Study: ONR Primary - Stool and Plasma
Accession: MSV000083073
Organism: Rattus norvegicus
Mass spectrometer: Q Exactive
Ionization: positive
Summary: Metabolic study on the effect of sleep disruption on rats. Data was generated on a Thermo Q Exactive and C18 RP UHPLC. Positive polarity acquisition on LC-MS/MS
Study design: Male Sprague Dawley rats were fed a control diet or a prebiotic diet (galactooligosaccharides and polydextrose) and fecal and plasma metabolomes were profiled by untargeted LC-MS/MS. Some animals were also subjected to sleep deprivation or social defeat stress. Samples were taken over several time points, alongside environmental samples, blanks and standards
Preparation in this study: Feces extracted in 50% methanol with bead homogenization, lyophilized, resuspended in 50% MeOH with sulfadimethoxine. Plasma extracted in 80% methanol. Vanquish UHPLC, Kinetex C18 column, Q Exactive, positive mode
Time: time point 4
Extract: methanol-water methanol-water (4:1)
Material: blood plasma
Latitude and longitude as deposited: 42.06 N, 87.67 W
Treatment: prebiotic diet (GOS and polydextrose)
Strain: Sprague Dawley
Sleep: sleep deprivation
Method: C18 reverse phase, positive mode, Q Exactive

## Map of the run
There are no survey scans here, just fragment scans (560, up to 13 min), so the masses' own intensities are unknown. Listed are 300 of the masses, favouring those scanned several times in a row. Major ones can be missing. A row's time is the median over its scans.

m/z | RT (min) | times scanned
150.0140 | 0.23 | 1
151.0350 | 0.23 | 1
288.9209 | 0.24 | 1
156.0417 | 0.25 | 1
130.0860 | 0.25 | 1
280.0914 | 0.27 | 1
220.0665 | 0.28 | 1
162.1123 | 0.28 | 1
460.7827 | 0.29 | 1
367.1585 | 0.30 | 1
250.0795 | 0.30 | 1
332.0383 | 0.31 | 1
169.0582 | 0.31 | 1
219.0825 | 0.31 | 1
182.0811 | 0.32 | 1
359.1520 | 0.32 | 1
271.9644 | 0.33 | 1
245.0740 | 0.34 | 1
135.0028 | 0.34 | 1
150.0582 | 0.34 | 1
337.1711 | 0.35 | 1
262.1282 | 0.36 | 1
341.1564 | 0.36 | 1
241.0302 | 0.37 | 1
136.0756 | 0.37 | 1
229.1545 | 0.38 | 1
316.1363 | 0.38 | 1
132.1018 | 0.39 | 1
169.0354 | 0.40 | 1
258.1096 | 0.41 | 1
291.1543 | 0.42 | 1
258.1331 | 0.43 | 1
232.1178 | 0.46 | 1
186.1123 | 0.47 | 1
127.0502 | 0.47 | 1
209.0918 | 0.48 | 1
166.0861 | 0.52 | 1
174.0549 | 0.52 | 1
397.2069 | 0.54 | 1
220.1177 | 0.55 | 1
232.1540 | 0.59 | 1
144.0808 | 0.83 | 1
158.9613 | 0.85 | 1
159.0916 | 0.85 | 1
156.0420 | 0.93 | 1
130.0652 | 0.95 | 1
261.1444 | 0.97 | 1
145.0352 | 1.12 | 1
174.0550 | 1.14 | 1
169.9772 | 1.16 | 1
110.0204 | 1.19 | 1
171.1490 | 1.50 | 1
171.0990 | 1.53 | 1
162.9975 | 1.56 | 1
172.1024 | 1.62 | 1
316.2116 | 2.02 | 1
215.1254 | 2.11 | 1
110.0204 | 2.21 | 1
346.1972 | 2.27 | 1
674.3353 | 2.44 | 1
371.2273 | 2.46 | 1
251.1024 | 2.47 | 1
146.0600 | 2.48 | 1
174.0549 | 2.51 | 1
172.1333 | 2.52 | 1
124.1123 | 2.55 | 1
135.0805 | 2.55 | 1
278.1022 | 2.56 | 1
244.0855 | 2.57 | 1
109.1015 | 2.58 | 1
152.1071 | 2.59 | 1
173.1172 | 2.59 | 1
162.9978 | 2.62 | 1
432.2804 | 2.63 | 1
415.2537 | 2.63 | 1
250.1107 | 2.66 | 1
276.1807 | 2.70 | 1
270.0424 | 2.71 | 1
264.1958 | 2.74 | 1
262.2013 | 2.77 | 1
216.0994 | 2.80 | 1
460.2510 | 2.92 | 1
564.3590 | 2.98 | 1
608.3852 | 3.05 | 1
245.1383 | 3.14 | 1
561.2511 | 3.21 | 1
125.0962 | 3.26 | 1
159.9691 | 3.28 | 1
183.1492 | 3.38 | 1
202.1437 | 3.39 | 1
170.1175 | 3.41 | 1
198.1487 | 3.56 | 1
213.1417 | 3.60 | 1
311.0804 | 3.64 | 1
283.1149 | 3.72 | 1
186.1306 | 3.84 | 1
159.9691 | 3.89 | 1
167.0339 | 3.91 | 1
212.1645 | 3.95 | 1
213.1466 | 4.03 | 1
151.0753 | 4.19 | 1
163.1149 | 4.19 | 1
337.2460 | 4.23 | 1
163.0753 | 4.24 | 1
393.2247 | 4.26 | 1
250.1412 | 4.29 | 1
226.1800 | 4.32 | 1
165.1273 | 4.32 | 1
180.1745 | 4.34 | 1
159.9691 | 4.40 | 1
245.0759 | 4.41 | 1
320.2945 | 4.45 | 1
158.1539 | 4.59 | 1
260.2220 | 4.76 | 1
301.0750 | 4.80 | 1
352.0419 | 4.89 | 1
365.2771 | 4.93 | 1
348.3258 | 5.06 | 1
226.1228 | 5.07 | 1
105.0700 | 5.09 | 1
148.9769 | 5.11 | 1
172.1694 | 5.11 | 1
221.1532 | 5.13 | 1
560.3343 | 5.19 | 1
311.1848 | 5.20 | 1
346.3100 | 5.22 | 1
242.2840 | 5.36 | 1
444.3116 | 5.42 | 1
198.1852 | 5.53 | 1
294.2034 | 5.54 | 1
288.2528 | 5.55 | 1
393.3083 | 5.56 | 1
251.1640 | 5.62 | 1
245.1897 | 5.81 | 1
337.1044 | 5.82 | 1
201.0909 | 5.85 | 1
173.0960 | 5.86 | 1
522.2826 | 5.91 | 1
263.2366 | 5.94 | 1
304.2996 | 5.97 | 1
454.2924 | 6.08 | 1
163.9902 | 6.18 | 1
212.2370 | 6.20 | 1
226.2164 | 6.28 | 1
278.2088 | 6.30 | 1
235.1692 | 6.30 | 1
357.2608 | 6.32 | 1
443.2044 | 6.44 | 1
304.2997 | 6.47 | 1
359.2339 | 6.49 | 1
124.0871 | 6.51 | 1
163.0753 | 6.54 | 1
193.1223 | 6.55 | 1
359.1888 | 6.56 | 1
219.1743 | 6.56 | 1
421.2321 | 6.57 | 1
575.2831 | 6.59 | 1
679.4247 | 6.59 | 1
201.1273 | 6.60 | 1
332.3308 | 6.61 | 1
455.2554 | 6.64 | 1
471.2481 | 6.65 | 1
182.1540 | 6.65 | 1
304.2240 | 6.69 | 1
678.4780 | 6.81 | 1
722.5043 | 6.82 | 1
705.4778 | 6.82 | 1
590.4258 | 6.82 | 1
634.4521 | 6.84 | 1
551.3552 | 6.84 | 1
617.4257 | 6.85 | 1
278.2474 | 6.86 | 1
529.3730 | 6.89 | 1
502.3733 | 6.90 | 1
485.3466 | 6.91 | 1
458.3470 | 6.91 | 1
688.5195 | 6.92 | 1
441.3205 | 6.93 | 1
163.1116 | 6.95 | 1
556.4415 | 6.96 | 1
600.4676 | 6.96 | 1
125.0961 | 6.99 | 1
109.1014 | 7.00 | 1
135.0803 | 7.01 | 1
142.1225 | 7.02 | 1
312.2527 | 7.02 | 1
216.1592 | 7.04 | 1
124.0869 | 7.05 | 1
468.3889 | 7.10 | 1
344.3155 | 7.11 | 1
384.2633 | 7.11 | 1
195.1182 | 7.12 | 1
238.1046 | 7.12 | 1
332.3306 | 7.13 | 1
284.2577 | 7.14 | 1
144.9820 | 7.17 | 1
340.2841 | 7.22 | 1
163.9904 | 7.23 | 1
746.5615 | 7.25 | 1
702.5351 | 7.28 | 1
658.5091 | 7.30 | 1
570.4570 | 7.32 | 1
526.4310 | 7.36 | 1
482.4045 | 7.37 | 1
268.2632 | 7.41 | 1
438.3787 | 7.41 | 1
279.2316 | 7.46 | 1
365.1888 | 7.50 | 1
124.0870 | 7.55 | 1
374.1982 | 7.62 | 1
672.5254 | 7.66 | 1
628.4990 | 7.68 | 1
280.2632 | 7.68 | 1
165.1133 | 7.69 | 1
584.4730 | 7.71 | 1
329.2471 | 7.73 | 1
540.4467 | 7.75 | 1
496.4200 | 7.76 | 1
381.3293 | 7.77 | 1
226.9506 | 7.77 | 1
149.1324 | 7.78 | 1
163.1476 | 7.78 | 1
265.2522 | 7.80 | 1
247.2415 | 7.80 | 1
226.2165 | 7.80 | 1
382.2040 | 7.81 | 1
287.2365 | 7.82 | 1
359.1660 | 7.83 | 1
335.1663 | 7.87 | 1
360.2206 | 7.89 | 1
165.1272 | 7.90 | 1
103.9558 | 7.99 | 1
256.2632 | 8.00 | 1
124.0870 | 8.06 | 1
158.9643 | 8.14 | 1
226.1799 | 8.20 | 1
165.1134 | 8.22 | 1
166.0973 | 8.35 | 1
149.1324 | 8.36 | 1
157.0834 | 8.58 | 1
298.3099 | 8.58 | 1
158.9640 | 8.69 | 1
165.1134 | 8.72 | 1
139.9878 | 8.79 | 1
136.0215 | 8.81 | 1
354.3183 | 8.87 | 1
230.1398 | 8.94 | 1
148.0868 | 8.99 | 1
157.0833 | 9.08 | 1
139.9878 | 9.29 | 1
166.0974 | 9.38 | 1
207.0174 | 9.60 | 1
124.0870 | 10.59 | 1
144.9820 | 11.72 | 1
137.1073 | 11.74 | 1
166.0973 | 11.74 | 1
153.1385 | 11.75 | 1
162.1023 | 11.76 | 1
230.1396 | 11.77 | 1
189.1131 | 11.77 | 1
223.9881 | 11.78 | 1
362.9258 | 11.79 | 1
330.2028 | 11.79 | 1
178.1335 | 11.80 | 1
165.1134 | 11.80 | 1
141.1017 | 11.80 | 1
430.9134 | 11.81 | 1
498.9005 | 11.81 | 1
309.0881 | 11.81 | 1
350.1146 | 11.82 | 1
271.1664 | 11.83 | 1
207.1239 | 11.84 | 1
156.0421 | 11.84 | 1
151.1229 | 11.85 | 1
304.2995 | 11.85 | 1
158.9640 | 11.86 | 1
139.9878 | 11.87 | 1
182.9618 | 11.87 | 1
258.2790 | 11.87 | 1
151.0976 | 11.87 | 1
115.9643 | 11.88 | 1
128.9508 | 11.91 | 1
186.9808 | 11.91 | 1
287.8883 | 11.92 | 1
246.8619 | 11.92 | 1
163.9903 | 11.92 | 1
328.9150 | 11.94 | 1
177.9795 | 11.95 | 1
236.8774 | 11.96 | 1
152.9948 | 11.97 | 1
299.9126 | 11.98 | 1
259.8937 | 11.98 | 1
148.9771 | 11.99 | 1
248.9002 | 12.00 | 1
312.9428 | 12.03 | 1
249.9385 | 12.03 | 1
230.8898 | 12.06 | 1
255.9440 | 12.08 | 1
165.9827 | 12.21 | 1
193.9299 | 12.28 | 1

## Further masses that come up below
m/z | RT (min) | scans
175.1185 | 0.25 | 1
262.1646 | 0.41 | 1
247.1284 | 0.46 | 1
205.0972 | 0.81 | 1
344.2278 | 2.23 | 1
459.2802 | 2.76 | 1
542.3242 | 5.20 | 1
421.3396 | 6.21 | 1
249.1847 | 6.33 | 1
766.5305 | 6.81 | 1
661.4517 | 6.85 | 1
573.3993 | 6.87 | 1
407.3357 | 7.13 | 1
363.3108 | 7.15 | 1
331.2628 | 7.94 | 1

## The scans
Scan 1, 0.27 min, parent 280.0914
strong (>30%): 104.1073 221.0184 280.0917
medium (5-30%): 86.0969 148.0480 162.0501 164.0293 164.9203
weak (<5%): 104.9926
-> Neutral losses: C3H9N to 221.0184. [M+Na]+ of C8H20NO6P, probably Glycero-3-phosphocholine, C[N+](C)(C)CCOP(=O)([O-])OCC(O)CO. Estimated probability 0.86.
Chance of each structure for C8H20NO6P [M+Na]+: Glycero-3-phosphocholine, C[N+](C)(C)CCOP(=O)([O-])OCC(O)CO 0.86; beta-glycerylphosphocholine, C[N+](C)(C)CCOP(=O)([O-])OC(CO)CO 0.03; something else 0.11

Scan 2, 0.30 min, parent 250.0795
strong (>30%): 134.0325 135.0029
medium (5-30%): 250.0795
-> [M+Na]+ of C9H13N3O4; a weak lead is Deoxycytidine, N=c1ccn(C2CC(O)C(CO)O2)c(O)n1 or something close to it. Estimated probability 0.56.
Chance of each structure for C9H13N3O4 [M+Na]+: Deoxycytidine, N=c1ccn(C2CC(O)C(CO)O2)c(O)n1 0.49; something else 0.51

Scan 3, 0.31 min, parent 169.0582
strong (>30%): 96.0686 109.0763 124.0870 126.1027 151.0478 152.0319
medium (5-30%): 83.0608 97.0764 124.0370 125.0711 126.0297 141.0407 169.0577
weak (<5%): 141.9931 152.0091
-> Best structure, with high confidence: Glutamine, NC(=O)CCC(N)C(=O)O (C5H10N2O3, [M+Na]+). Estimated probability 0.93.
Chance of each structure for C5H10N2O3 [M+Na]+: Glutamine, NC(=O)CCC(N)C(=O)O 0.93; something else 0.07

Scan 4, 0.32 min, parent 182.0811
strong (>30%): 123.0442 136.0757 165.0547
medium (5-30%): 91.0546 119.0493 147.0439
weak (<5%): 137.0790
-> [M+H]+ of Tyrosine (C9H11NO3); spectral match. NC(Cc1ccc(O)cc1)C(=O)O

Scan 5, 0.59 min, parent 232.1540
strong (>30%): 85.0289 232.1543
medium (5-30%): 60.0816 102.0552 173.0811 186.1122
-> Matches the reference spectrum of CAR 4:0: C11H22NO4, ion [M]+. Branching and the place of the chain on the backbone are not determined.

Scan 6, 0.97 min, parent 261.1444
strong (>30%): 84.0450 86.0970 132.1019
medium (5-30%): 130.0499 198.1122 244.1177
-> [M+H]+, C11H20N2O5, CC(C)CC(NC(=O)CCC(N)C(=O)O)C(=O)O, gamma-Glutamylleucine [level 2] Isomers are not excluded.

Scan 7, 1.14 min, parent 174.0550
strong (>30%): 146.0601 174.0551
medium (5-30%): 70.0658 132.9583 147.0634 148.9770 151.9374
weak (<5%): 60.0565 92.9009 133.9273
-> Neutral losses: CO to 146.0601. [M+H]+ of C10H7NO2; best candidate, uncertain: 2-quinolinecarboxylic acid, O=C(O)c1ccc2ccccc2n1. A better scan would help confirm this. Estimated probability 0.66.
Chance of each structure for C10H7NO2 [M+H]+: 2-quinolinecarboxylic acid, O=C(O)c1ccc2ccccc2n1 0.66; something else 0.34

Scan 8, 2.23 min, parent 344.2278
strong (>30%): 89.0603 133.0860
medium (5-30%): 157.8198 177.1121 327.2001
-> Best structure, with high confidence: heptaethylene glycol, OCCOCCOCCOCCOCCOCCOCCO (C14H30O8, [M+NH4]+). Estimated probability 0.96.
Chance of each structure for C14H30O8 [M+NH4]+: heptaethylene glycol, OCCOCCOCCOCCOCCOCCOCCO 0.96; something else 0.04

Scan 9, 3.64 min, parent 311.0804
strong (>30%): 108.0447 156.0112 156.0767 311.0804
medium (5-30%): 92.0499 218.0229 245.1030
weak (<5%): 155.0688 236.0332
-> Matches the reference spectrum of Sulfadimethoxine. Formula C12H14N4O4S, ion [M+H]+, structure COc1cc(NS(=O)(=O)c2ccc(N)cc2)nc(OC)n1.

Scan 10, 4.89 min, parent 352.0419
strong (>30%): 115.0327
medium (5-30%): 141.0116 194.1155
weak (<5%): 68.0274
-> [M+H]+ of C14H13N3O4S2, probably Meloxicam, Cc1cnc(NC(=O)C2=C(O)c3ccccc3S(=O)(=O)N2C)s1. Estimated probability 0.83.
Chance of each structure for C14H13N3O4S2 [M+H]+: Meloxicam, Cc1cnc(NC(=O)C2=C(O)c3ccccc3S(=O)(=O)N2C)s1 0.83; something else 0.17

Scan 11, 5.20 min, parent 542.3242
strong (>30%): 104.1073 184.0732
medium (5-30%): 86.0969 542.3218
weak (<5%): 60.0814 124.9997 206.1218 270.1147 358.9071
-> Level 3: LPC 20:5 | C28H48NO7P | [M+H]+.

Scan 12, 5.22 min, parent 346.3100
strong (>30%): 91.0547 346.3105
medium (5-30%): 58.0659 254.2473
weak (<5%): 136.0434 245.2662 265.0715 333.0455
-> [M]+ of C23H40NO; a weak lead is CC(=O)CCCCCCCCCCCC[N+](C)(C)Cc1ccccc1 or something close to it. Estimated probability 0.62. Likely class: Benzene and substituted derivatives.

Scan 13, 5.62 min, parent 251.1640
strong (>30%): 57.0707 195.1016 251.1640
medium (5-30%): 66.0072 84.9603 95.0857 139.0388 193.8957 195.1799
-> Neutral losses: C4H8 to 195.1016. [M+H]+ of C15H22O3; best candidate, uncertain: 3,5-Di-Tert-Butyl-4-Hydroxybenzoic Acid, CC(C)(C)c1cc(C(=O)O)cc(C(C)(C)C)c1O. Estimated probability 0.69.
Chance of each structure for C15H22O3 [M+H]+: 3,5-Di-Tert-Butyl-4-Hydroxybenzoic Acid, CC(C)(C)c1cc(C(=O)O)cc(C(C)(C)C)c1O 0.69; something else 0.31

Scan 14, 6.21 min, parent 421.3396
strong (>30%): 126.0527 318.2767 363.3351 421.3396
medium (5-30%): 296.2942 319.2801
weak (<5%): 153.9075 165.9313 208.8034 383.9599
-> [M+Na]+ of C23H46N2O3; probably pendecamaine, CCCCCCCCCCCCCCCC(=O)NCCC[N+](C)(C)CC(=O)[O-] or a near isomer. Estimated probability 0.77.

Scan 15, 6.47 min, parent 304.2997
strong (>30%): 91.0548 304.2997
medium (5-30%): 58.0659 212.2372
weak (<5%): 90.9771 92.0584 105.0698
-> Benzododecinium, CCCCCCCCCCCC[N+](C)(C)Cc1ccccc1 or a close isomer (C21H38N, [M]+). Estimated probability 0.97.

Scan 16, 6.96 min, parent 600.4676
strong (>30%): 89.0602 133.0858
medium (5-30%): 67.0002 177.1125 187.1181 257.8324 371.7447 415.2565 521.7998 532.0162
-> [M+NH4]+ of C30H62O10; a weak lead is Polidocanol, CCCCCCCCCCCCOCCOCCOCCOCCOCCOCCOCCOCCOCCO or something close to it. Estimated probability 0.69. Likely class: Organooxygen compounds.

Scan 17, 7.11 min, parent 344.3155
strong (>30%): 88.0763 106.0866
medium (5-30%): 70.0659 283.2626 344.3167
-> [M+H]+ of C20H41NO3; probably N,N-bis(2-hydroxyethyl)hexadecanamide, CCCCCCCCCCCCCCCC(=O)N(CCO)CCO or a near isomer. Estimated probability 0.78. Likely class: Fatty Acyls.

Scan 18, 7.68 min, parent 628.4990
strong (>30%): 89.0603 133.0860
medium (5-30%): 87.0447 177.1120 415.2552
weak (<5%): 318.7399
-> [M+NH4]+ of C32H66O10; a weak lead is CCCCCCCCCCCCCCOCCOCCOCCOCCOCCOCCOCCOCCOCCO or something close to it. Estimated probability 0.66. Likely class: Organooxygen compounds.

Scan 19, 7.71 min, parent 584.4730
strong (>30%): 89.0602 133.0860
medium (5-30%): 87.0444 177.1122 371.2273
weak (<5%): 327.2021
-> [M+NH4]+ of C30H62O9; a weak lead is CCCCCCCCCCCCCCOCCOCCOCCOCCOCCOCCOCCOCCO or something close to it. Estimated probability 0.60. Likely class: Organooxygen compounds.

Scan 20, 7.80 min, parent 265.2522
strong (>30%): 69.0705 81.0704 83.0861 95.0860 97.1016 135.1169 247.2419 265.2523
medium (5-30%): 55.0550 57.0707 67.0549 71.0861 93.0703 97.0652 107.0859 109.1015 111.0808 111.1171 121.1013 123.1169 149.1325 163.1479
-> Lipid FA 18:1 (C18H34O2, [M+H-H2O]+), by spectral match. The chain is known only by its carbons and double bonds.

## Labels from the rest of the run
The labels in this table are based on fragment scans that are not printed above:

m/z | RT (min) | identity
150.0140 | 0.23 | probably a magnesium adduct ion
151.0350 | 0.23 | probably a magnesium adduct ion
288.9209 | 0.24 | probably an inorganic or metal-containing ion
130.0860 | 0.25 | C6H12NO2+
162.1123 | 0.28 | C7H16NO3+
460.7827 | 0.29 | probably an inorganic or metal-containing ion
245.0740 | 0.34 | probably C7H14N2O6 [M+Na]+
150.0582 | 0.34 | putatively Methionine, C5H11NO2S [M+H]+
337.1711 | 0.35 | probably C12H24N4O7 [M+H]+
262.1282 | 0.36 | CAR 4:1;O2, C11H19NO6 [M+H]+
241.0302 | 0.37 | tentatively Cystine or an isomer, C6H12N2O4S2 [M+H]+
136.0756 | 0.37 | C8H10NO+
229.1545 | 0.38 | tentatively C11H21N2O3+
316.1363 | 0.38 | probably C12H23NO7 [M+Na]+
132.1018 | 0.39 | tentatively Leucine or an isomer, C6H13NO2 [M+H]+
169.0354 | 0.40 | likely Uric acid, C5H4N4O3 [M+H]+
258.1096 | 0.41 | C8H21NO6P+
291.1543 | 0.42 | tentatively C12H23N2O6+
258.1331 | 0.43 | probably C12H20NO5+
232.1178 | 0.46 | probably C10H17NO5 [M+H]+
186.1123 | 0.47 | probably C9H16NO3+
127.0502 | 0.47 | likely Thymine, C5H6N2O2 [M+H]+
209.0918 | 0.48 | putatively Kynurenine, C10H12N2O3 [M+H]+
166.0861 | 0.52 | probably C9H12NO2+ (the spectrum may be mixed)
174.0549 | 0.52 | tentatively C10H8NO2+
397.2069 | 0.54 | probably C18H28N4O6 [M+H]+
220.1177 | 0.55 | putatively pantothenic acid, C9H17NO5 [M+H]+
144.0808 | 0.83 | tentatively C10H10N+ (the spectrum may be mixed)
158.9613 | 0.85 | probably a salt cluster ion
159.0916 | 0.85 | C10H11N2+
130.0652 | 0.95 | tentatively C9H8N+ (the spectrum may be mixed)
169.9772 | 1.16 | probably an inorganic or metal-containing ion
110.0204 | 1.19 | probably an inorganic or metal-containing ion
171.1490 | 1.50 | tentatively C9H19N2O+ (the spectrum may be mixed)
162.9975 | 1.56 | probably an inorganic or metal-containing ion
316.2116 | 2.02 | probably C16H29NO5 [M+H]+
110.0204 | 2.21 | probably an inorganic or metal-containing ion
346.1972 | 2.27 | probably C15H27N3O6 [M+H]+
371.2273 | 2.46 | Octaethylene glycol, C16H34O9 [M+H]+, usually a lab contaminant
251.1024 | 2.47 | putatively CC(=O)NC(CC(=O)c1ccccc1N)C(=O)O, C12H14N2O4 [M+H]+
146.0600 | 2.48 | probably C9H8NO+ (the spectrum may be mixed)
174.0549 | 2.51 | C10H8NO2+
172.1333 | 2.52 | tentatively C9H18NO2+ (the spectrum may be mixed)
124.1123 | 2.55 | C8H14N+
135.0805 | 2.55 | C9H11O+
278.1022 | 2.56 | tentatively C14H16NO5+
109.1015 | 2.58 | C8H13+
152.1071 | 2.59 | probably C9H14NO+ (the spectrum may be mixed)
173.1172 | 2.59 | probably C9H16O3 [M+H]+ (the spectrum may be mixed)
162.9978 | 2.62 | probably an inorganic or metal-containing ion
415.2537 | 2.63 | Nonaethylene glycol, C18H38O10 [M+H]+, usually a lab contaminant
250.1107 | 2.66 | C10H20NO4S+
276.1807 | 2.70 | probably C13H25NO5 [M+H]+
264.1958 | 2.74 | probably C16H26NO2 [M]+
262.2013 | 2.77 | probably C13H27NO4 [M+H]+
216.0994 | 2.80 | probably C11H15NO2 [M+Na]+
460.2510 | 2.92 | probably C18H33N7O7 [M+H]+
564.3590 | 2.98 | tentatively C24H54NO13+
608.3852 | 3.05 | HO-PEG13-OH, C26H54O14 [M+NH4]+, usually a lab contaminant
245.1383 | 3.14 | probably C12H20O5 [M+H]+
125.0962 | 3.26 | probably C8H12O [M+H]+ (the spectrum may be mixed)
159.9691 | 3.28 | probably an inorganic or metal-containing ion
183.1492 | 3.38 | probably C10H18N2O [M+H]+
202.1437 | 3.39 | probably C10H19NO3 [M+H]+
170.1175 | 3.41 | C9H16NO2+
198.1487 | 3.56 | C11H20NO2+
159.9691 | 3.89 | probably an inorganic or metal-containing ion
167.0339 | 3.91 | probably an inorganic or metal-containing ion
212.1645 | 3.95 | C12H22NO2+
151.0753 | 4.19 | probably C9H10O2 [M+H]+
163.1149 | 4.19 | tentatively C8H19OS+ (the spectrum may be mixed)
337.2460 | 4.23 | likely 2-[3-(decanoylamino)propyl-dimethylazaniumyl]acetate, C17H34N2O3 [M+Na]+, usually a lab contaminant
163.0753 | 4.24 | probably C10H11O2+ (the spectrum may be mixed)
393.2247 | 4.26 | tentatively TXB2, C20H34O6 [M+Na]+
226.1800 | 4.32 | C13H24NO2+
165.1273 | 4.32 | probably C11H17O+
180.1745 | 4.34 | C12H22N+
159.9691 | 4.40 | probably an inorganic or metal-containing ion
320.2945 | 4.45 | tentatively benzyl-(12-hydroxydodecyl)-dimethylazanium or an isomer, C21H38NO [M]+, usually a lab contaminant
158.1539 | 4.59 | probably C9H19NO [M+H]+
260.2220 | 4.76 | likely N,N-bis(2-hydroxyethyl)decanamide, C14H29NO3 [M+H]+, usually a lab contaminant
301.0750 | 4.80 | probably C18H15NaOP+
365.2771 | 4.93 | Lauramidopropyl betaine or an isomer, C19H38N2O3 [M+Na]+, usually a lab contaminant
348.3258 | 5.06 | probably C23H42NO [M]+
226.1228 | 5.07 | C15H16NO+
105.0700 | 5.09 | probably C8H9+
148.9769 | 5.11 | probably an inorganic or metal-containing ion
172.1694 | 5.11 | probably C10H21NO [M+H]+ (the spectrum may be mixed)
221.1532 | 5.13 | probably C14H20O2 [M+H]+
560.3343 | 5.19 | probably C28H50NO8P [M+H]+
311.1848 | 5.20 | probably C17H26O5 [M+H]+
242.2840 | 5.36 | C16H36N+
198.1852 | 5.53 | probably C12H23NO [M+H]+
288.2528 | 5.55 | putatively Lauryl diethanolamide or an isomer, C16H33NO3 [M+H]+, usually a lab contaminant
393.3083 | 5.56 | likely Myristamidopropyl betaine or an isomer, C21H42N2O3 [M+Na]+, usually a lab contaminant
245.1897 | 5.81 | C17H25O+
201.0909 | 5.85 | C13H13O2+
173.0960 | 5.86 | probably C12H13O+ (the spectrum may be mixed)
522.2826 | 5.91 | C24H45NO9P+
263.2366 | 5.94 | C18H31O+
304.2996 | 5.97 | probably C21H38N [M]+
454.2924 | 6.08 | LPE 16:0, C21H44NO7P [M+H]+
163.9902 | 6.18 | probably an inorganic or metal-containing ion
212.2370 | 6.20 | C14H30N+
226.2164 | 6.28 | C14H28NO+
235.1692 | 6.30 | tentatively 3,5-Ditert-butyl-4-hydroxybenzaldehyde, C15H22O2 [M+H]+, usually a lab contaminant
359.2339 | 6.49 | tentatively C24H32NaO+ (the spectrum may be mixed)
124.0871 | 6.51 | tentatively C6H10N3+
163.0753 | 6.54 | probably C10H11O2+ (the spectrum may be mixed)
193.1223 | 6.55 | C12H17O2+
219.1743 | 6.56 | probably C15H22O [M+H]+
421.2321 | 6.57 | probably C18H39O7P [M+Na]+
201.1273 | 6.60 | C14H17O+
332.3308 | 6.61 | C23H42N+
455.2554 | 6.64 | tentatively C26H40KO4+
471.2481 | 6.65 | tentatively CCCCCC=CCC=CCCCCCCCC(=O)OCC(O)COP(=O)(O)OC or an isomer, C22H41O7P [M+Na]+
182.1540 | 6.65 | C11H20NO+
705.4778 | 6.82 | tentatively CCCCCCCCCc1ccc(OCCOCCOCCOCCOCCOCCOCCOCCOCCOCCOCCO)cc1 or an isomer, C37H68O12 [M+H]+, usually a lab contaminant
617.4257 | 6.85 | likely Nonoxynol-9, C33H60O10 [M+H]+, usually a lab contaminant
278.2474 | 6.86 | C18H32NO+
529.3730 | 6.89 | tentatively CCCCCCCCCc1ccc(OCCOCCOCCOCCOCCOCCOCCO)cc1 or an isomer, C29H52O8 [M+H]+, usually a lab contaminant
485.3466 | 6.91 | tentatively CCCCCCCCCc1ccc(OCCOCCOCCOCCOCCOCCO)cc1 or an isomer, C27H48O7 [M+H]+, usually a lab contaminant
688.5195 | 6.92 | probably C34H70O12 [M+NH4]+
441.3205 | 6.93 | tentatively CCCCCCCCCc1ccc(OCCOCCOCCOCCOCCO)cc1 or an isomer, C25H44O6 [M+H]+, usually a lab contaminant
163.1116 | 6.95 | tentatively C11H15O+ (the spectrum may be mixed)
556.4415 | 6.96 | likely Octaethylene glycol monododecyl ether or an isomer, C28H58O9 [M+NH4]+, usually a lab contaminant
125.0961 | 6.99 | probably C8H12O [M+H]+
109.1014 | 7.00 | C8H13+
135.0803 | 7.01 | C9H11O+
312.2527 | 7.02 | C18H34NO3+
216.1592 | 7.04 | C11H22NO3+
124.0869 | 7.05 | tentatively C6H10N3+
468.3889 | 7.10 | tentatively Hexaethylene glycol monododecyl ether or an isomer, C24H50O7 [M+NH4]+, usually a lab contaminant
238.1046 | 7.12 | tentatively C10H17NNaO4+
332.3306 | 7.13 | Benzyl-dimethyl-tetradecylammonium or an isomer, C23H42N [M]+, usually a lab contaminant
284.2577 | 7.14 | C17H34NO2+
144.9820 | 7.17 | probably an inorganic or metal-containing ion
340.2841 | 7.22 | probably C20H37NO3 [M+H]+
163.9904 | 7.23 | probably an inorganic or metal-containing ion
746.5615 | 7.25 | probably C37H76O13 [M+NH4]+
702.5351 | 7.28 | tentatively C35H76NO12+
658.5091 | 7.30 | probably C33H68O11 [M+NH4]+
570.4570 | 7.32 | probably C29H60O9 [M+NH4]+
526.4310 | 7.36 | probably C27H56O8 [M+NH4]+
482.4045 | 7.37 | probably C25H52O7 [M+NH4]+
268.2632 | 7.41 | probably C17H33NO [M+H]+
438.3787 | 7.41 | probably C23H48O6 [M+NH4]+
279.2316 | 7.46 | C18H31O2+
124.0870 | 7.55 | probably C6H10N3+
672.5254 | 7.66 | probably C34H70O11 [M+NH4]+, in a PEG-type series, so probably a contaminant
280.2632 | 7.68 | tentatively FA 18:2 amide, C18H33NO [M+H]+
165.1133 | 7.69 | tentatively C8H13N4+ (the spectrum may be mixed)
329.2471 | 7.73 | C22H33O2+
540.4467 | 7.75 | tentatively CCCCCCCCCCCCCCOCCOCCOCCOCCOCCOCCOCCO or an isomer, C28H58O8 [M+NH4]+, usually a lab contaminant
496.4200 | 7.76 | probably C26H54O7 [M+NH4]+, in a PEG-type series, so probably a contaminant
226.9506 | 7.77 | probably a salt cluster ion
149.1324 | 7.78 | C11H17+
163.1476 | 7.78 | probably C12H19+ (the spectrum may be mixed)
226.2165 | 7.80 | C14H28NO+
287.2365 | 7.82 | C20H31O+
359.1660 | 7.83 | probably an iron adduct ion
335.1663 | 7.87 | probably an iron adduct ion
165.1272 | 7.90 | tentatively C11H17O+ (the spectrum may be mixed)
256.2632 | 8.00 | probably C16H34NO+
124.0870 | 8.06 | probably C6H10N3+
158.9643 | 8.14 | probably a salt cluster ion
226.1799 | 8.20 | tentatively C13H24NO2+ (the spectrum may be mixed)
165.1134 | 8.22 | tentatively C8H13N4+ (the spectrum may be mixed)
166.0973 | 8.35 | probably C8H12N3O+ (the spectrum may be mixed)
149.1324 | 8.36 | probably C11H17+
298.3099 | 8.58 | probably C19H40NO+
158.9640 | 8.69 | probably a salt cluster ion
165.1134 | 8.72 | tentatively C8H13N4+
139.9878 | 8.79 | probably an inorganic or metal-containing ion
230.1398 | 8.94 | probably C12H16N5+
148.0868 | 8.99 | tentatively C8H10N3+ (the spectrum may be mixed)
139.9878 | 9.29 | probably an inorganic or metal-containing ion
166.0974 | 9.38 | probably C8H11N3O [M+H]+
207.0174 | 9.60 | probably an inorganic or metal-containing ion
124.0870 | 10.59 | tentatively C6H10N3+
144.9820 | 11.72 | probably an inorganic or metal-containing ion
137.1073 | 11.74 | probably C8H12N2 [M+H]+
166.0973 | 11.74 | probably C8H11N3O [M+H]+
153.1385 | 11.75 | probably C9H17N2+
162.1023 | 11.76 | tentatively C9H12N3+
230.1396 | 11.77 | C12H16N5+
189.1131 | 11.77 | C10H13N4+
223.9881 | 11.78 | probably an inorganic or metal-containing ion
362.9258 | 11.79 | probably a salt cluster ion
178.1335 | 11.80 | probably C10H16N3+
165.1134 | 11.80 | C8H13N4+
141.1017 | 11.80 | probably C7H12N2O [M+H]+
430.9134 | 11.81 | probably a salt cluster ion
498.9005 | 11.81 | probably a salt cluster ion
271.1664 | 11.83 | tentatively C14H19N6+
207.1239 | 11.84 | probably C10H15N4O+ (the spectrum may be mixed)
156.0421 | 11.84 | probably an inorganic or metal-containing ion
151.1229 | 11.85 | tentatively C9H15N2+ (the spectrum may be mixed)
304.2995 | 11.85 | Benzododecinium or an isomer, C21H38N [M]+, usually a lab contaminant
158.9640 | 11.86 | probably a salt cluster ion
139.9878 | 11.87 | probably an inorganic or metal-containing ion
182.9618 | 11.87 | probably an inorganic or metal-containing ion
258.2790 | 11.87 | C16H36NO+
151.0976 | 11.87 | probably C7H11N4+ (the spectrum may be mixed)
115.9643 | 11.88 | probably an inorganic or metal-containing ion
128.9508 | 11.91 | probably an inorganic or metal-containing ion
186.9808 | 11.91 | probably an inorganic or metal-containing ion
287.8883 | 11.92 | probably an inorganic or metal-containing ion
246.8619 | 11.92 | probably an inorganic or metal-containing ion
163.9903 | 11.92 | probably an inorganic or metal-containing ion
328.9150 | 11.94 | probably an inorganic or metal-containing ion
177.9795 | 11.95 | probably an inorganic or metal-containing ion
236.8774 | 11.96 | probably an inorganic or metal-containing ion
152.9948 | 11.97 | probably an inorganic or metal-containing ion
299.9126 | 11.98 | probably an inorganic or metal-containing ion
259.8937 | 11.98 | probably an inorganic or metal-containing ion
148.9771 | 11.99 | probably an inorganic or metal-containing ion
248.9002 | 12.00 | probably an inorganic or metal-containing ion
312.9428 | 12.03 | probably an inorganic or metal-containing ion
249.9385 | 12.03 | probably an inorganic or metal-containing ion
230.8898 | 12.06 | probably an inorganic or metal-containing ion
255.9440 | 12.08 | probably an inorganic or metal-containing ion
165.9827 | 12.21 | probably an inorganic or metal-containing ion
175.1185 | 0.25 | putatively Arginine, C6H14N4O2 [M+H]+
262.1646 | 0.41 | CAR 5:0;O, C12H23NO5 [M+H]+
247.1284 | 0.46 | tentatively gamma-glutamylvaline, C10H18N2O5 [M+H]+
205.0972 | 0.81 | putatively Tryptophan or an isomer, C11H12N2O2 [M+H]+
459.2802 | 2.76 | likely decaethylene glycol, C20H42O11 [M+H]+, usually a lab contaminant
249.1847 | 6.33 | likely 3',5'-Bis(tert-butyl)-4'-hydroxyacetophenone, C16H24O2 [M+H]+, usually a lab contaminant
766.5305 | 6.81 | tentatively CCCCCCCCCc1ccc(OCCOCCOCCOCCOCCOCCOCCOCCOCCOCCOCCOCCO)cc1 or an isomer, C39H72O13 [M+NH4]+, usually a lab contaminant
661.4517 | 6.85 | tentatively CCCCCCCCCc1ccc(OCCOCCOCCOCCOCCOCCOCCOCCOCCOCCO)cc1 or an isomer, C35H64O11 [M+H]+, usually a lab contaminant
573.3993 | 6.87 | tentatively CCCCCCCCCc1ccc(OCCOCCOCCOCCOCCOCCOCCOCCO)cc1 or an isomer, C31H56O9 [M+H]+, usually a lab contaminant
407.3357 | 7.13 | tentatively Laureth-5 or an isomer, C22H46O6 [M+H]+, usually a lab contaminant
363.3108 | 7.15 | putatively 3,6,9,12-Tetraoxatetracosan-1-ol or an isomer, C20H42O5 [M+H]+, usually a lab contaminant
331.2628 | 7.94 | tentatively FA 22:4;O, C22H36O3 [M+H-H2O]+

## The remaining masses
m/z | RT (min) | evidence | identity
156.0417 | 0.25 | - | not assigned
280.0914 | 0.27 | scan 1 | likely Glycero-3-phosphocholine, C8H20NO6P [M+Na]+
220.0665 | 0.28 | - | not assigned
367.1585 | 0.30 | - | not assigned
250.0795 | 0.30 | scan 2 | tentatively Deoxycytidine or an isomer, C9H13N3O4 [M+Na]+
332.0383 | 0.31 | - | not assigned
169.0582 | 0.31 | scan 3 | Glutamine, C5H10N2O3 [M+Na]+
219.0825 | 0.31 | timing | probably [M+2Na-H]+ of the molecule that gives 175.1185 (putatively Arginine)
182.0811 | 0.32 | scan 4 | putatively Tyrosine, C9H11NO3 [M+H]+
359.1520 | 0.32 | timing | probably [M+Na]+ of the molecule that gives 337.1711 (C12H24N4O7)
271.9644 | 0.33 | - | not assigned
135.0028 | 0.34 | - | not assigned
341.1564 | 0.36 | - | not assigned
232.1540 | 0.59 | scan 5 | putatively CAR 4:0, C11H22NO4 [M]+
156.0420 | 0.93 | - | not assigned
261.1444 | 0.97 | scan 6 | putatively gamma-Glutamylleucine or an isomer, C11H20N2O5 [M+H]+
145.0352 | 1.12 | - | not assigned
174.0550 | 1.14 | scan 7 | tentatively 2-quinolinecarboxylic acid, C10H7NO2 [M+H]+
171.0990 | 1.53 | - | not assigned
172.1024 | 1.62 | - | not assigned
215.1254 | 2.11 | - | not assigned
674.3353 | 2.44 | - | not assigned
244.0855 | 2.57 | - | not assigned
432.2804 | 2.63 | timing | probably [M+NH4]+ of the molecule that gives 415.2537 (Nonaethylene glycol), usually a lab contaminant
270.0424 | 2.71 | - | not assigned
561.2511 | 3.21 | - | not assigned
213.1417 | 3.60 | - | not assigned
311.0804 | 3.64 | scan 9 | putatively Sulfadimethoxine, C12H14N4O4S [M+H]+, often an added standard
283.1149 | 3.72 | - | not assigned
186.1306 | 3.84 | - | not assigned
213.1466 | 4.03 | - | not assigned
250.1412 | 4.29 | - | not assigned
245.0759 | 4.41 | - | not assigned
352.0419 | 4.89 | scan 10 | likely Meloxicam, C14H13N3O4S2 [M+H]+
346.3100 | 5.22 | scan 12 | tentatively CC(=O)CCCCCCCCCCCC[N+](C)(C)Cc1ccccc1 or an isomer, C23H40NO [M]+, usually a lab contaminant
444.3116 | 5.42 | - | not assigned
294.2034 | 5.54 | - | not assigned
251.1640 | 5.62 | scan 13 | tentatively 3,5-Di-Tert-Butyl-4-Hydroxybenzoic Acid, C15H22O3 [M+H]+, usually a lab contaminant
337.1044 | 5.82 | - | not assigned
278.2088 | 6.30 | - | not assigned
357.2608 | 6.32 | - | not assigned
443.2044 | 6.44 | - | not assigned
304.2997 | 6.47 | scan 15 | Benzododecinium or an isomer, C21H38N [M]+, usually a lab contaminant
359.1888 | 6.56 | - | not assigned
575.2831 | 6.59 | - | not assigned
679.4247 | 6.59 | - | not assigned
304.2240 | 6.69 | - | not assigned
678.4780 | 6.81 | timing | probably [M+NH4]+ of the molecule that gives 661.4517 (C35H64O11), usually a lab contaminant
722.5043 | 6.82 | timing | probably [M+NH4]+ of the molecule that gives 705.4778 (C37H68O12), usually a lab contaminant
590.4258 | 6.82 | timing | probably [M+NH4]+ of the molecule that gives 573.3993 (tentatively CCCCCCCCCc1ccc(OCCOCCOCCOCCOCCOCCOCCOCCO)cc1 or an isomer), usually a lab contaminant
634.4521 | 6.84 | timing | probably [M+NH4]+ of the molecule that gives 617.4257 (likely Nonoxynol-9), usually a lab contaminant
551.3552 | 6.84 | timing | probably [M+Na]+ of the molecule that gives 529.3730 (tentatively CCCCCCCCCc1ccc(OCCOCCOCCOCCOCCOCCOCCO)cc1 or an isomer), usually a lab contaminant
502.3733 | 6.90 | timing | probably [M+NH4]+ of the molecule that gives 485.3466 (tentatively CCCCCCCCCc1ccc(OCCOCCOCCOCCOCCOCCO)cc1 or an isomer), usually a lab contaminant
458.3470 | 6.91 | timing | probably [M+NH4]+ of the molecule that gives 441.3205 (tentatively CCCCCCCCCc1ccc(OCCOCCOCCOCCOCCO)cc1 or an isomer), usually a lab contaminant
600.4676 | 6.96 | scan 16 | tentatively Polidocanol or an isomer, C30H62O10 [M+NH4]+, usually a lab contaminant
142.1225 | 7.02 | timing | probably [M+NH4]+ of the molecule that gives 125.0961 (C8H12O)
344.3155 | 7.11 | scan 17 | likely N,N-bis(2-hydroxyethyl)hexadecanamide or an isomer, C20H41NO3 [M+H]+, usually a lab contaminant
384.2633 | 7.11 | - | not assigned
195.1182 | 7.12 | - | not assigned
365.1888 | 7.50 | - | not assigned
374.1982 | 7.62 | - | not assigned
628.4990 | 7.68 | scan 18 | tentatively CCCCCCCCCCCCCCOCCOCCOCCOCCOCCOCCOCCOCCOCCO or an isomer, C32H66O10 [M+NH4]+, usually a lab contaminant
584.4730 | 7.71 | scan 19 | tentatively CCCCCCCCCCCCCCOCCOCCOCCOCCOCCOCCOCCOCCO or an isomer, C30H62O9 [M+NH4]+, usually a lab contaminant
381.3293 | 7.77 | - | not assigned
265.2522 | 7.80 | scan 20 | putatively FA 18:1, C18H34O2 [M+H-H2O]+
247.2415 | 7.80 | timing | probably [M+H-2H2O]+ of the molecule that gives 265.2522 (putatively FA 18:1)
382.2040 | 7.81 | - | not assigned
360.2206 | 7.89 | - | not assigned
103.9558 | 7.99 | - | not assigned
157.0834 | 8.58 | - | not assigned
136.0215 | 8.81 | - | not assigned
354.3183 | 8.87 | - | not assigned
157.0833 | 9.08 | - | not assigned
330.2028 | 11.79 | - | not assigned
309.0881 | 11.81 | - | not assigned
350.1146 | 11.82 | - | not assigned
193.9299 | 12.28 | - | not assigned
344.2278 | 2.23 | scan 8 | heptaethylene glycol, C14H30O8 [M+NH4]+, usually a lab contaminant
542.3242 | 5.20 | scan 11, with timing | LPC 20:5, C28H48NO7P [M+H]+, though it may just be [M+H-H2O]+ of the molecule that gives 560.3343 (C28H50NO8P)
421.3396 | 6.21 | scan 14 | likely pendecamaine or an isomer, C23H46N2O3 [M+Na]+, usually a lab contaminant

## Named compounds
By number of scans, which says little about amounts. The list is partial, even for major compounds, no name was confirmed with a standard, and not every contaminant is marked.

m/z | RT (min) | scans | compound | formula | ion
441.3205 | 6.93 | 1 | tentatively CCCCCCCCCc1ccc(OCCOCCOCCOCCOCCO)cc1 or an isomer, usually a lab contaminant | C25H44O6 | [M+H]+
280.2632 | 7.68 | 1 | tentatively FA 18:2 amide | C18H33NO | [M+H]+
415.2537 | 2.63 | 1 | Nonaethylene glycol, usually a lab contaminant | C18H38O10 | [M+H]+
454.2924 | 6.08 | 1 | LPE 16:0 | C21H44NO7P | [M+H]+
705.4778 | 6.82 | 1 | tentatively CCCCCCCCCc1ccc(OCCOCCOCCOCCOCCOCCOCCOCCOCCOCCOCCO)cc1 or an isomer, usually a lab contaminant | C37H68O12 | [M+H]+
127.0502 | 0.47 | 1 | likely Thymine | C5H6N2O2 | [M+H]+
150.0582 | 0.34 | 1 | putatively Methionine | C5H11NO2S | [M+H]+
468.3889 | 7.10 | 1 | tentatively Hexaethylene glycol monododecyl ether or an isomer, usually a lab contaminant | C24H50O7 | [M+NH4]+
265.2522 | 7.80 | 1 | putatively FA 18:1 | C18H34O2 | [M+H-H2O]+
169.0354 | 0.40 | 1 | likely Uric acid | C5H4N4O3 | [M+H]+
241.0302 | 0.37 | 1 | tentatively Cystine or an isomer | C6H12N2O4S2 | [M+H]+
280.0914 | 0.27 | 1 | likely Glycero-3-phosphocholine | C8H20NO6P | [M+Na]+
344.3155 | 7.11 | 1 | likely N,N-bis(2-hydroxyethyl)hexadecanamide or an isomer, usually a lab contaminant | C20H41NO3 | [M+H]+
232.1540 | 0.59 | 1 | putatively CAR 4:0 | C11H22NO4 | [M]+
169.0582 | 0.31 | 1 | Glutamine | C5H10N2O3 | [M+Na]+
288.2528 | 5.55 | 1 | putatively Lauryl diethanolamide or an isomer, usually a lab contaminant | C16H33NO3 | [M+H]+
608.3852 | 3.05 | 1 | HO-PEG13-OH, usually a lab contaminant | C26H54O14 | [M+NH4]+
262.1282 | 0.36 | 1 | CAR 4:1;O2 | C11H19NO6 | [M+H]+
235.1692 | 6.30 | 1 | tentatively 3,5-Ditert-butyl-4-hydroxybenzaldehyde, usually a lab contaminant | C15H22O2 | [M+H]+
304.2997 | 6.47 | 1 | Benzododecinium or an isomer, usually a lab contaminant | C21H38N | [M]+
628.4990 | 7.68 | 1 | tentatively CCCCCCCCCCCCCCOCCOCCOCCOCCOCCOCCOCCOCCOCCO or an isomer, usually a lab contaminant | C32H66O10 | [M+NH4]+
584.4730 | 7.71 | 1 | tentatively CCCCCCCCCCCCCCOCCOCCOCCOCCOCCOCCOCCOCCO or an isomer, usually a lab contaminant | C30H62O9 | [M+NH4]+
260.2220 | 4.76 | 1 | likely N,N-bis(2-hydroxyethyl)decanamide, usually a lab contaminant | C14H29NO3 | [M+H]+
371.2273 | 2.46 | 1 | Octaethylene glycol, usually a lab contaminant | C16H34O9 | [M+H]+
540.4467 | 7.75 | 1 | tentatively CCCCCCCCCCCCCCOCCOCCOCCOCCOCCOCCOCCO or an isomer, usually a lab contaminant | C28H58O8 | [M+NH4]+
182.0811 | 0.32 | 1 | putatively Tyrosine | C9H11NO3 | [M+H]+
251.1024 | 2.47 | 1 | putatively CC(=O)NC(CC(=O)c1ccccc1N)C(=O)O | C12H14N2O4 | [M+H]+
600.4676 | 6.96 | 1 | tentatively Polidocanol or an isomer, usually a lab contaminant | C30H62O10 | [M+NH4]+
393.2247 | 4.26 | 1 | tentatively TXB2 | C20H34O6 | [M+Na]+
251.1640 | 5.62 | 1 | tentatively 3,5-Di-Tert-Butyl-4-Hydroxybenzoic Acid, usually a lab contaminant | C15H22O3 | [M+H]+
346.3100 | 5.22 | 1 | tentatively CC(=O)CCCCCCCCCCCC[N+](C)(C)Cc1ccccc1 or an isomer, usually a lab contaminant | C23H40NO | [M]+
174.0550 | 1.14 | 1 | tentatively 2-quinolinecarboxylic acid | C10H7NO2 | [M+H]+
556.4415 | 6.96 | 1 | likely Octaethylene glycol monododecyl ether or an isomer, usually a lab contaminant | C28H58O9 | [M+NH4]+
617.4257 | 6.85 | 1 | likely Nonoxynol-9, usually a lab contaminant | C33H60O10 | [M+H]+
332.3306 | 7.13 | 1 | Benzyl-dimethyl-tetradecylammonium or an isomer, usually a lab contaminant | C23H42N | [M]+
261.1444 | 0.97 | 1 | putatively gamma-Glutamylleucine or an isomer | C11H20N2O5 | [M+H]+
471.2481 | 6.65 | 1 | tentatively CCCCCC=CCC=CCCCCCCCC(=O)OCC(O)COP(=O)(O)OC or an isomer | C22H41O7P | [M+Na]+
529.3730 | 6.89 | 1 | tentatively CCCCCCCCCc1ccc(OCCOCCOCCOCCOCCOCCOCCO)cc1 or an isomer, usually a lab contaminant | C29H52O8 | [M+H]+
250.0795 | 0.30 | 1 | tentatively Deoxycytidine or an isomer | C9H13N3O4 | [M+Na]+
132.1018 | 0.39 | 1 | tentatively Leucine or an isomer | C6H13NO2 | [M+H]+
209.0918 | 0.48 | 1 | putatively Kynurenine | C10H12N2O3 | [M+H]+
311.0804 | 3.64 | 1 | putatively Sulfadimethoxine, often an added standard | C12H14N4O4S | [M+H]+
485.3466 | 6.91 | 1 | tentatively CCCCCCCCCc1ccc(OCCOCCOCCOCCOCCOCCO)cc1 or an isomer, usually a lab contaminant | C27H48O7 | [M+H]+
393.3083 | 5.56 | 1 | likely Myristamidopropyl betaine or an isomer, usually a lab contaminant | C21H42N2O3 | [M+Na]+
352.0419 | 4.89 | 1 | likely Meloxicam | C14H13N3O4S2 | [M+H]+
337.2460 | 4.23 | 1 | likely 2-[3-(decanoylamino)propyl-dimethylazaniumyl]acetate, usually a lab contaminant | C17H34N2O3 | [M+Na]+
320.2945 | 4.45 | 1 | tentatively benzyl-(12-hydroxydodecyl)-dimethylazanium or an isomer, usually a lab contaminant | C21H38NO | [M]+
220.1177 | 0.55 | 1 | putatively pantothenic acid | C9H17NO5 | [M+H]+
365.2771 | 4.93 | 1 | Lauramidopropyl betaine or an isomer, usually a lab contaminant | C19H38N2O3 | [M+Na]+
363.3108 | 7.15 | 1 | putatively 3,6,9,12-Tetraoxatetracosan-1-ol or an isomer, usually a lab contaminant | C20H42O5 | [M+H]+
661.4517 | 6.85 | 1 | tentatively CCCCCCCCCc1ccc(OCCOCCOCCOCCOCCOCCOCCOCCOCCOCCO)cc1 or an isomer, usually a lab contaminant | C35H64O11 | [M+H]+
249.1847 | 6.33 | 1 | likely 3',5'-Bis(tert-butyl)-4'-hydroxyacetophenone, usually a lab contaminant | C16H24O2 | [M+H]+
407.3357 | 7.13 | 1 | tentatively Laureth-5 or an isomer, usually a lab contaminant | C22H46O6 | [M+H]+
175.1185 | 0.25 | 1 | putatively Arginine | C6H14N4O2 | [M+H]+
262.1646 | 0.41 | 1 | CAR 5:0;O | C12H23NO5 | [M+H]+
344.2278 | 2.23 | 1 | heptaethylene glycol, usually a lab contaminant | C14H30O8 | [M+NH4]+
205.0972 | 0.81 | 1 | putatively Tryptophan or an isomer | C11H12N2O2 | [M+H]+
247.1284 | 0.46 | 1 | tentatively gamma-glutamylvaline | C10H18N2O5 | [M+H]+
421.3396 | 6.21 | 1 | likely pendecamaine or an isomer, usually a lab contaminant | C23H46N2O3 | [M+Na]+
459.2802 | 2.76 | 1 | likely decaethylene glycol, usually a lab contaminant | C20H42O11 | [M+H]+
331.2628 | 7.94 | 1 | tentatively FA 22:4;O | C22H36O3 | [M+H-H2O]+
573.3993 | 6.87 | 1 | tentatively CCCCCCCCCc1ccc(OCCOCCOCCOCCOCCOCCOCCOCCO)cc1 or an isomer, usually a lab contaminant | C31H56O9 | [M+H]+
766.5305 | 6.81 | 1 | tentatively CCCCCCCCCc1ccc(OCCOCCOCCOCCOCCOCCOCCOCCOCCOCCOCCOCCO)cc1 or an isomer, usually a lab contaminant | C39H72O13 | [M+NH4]+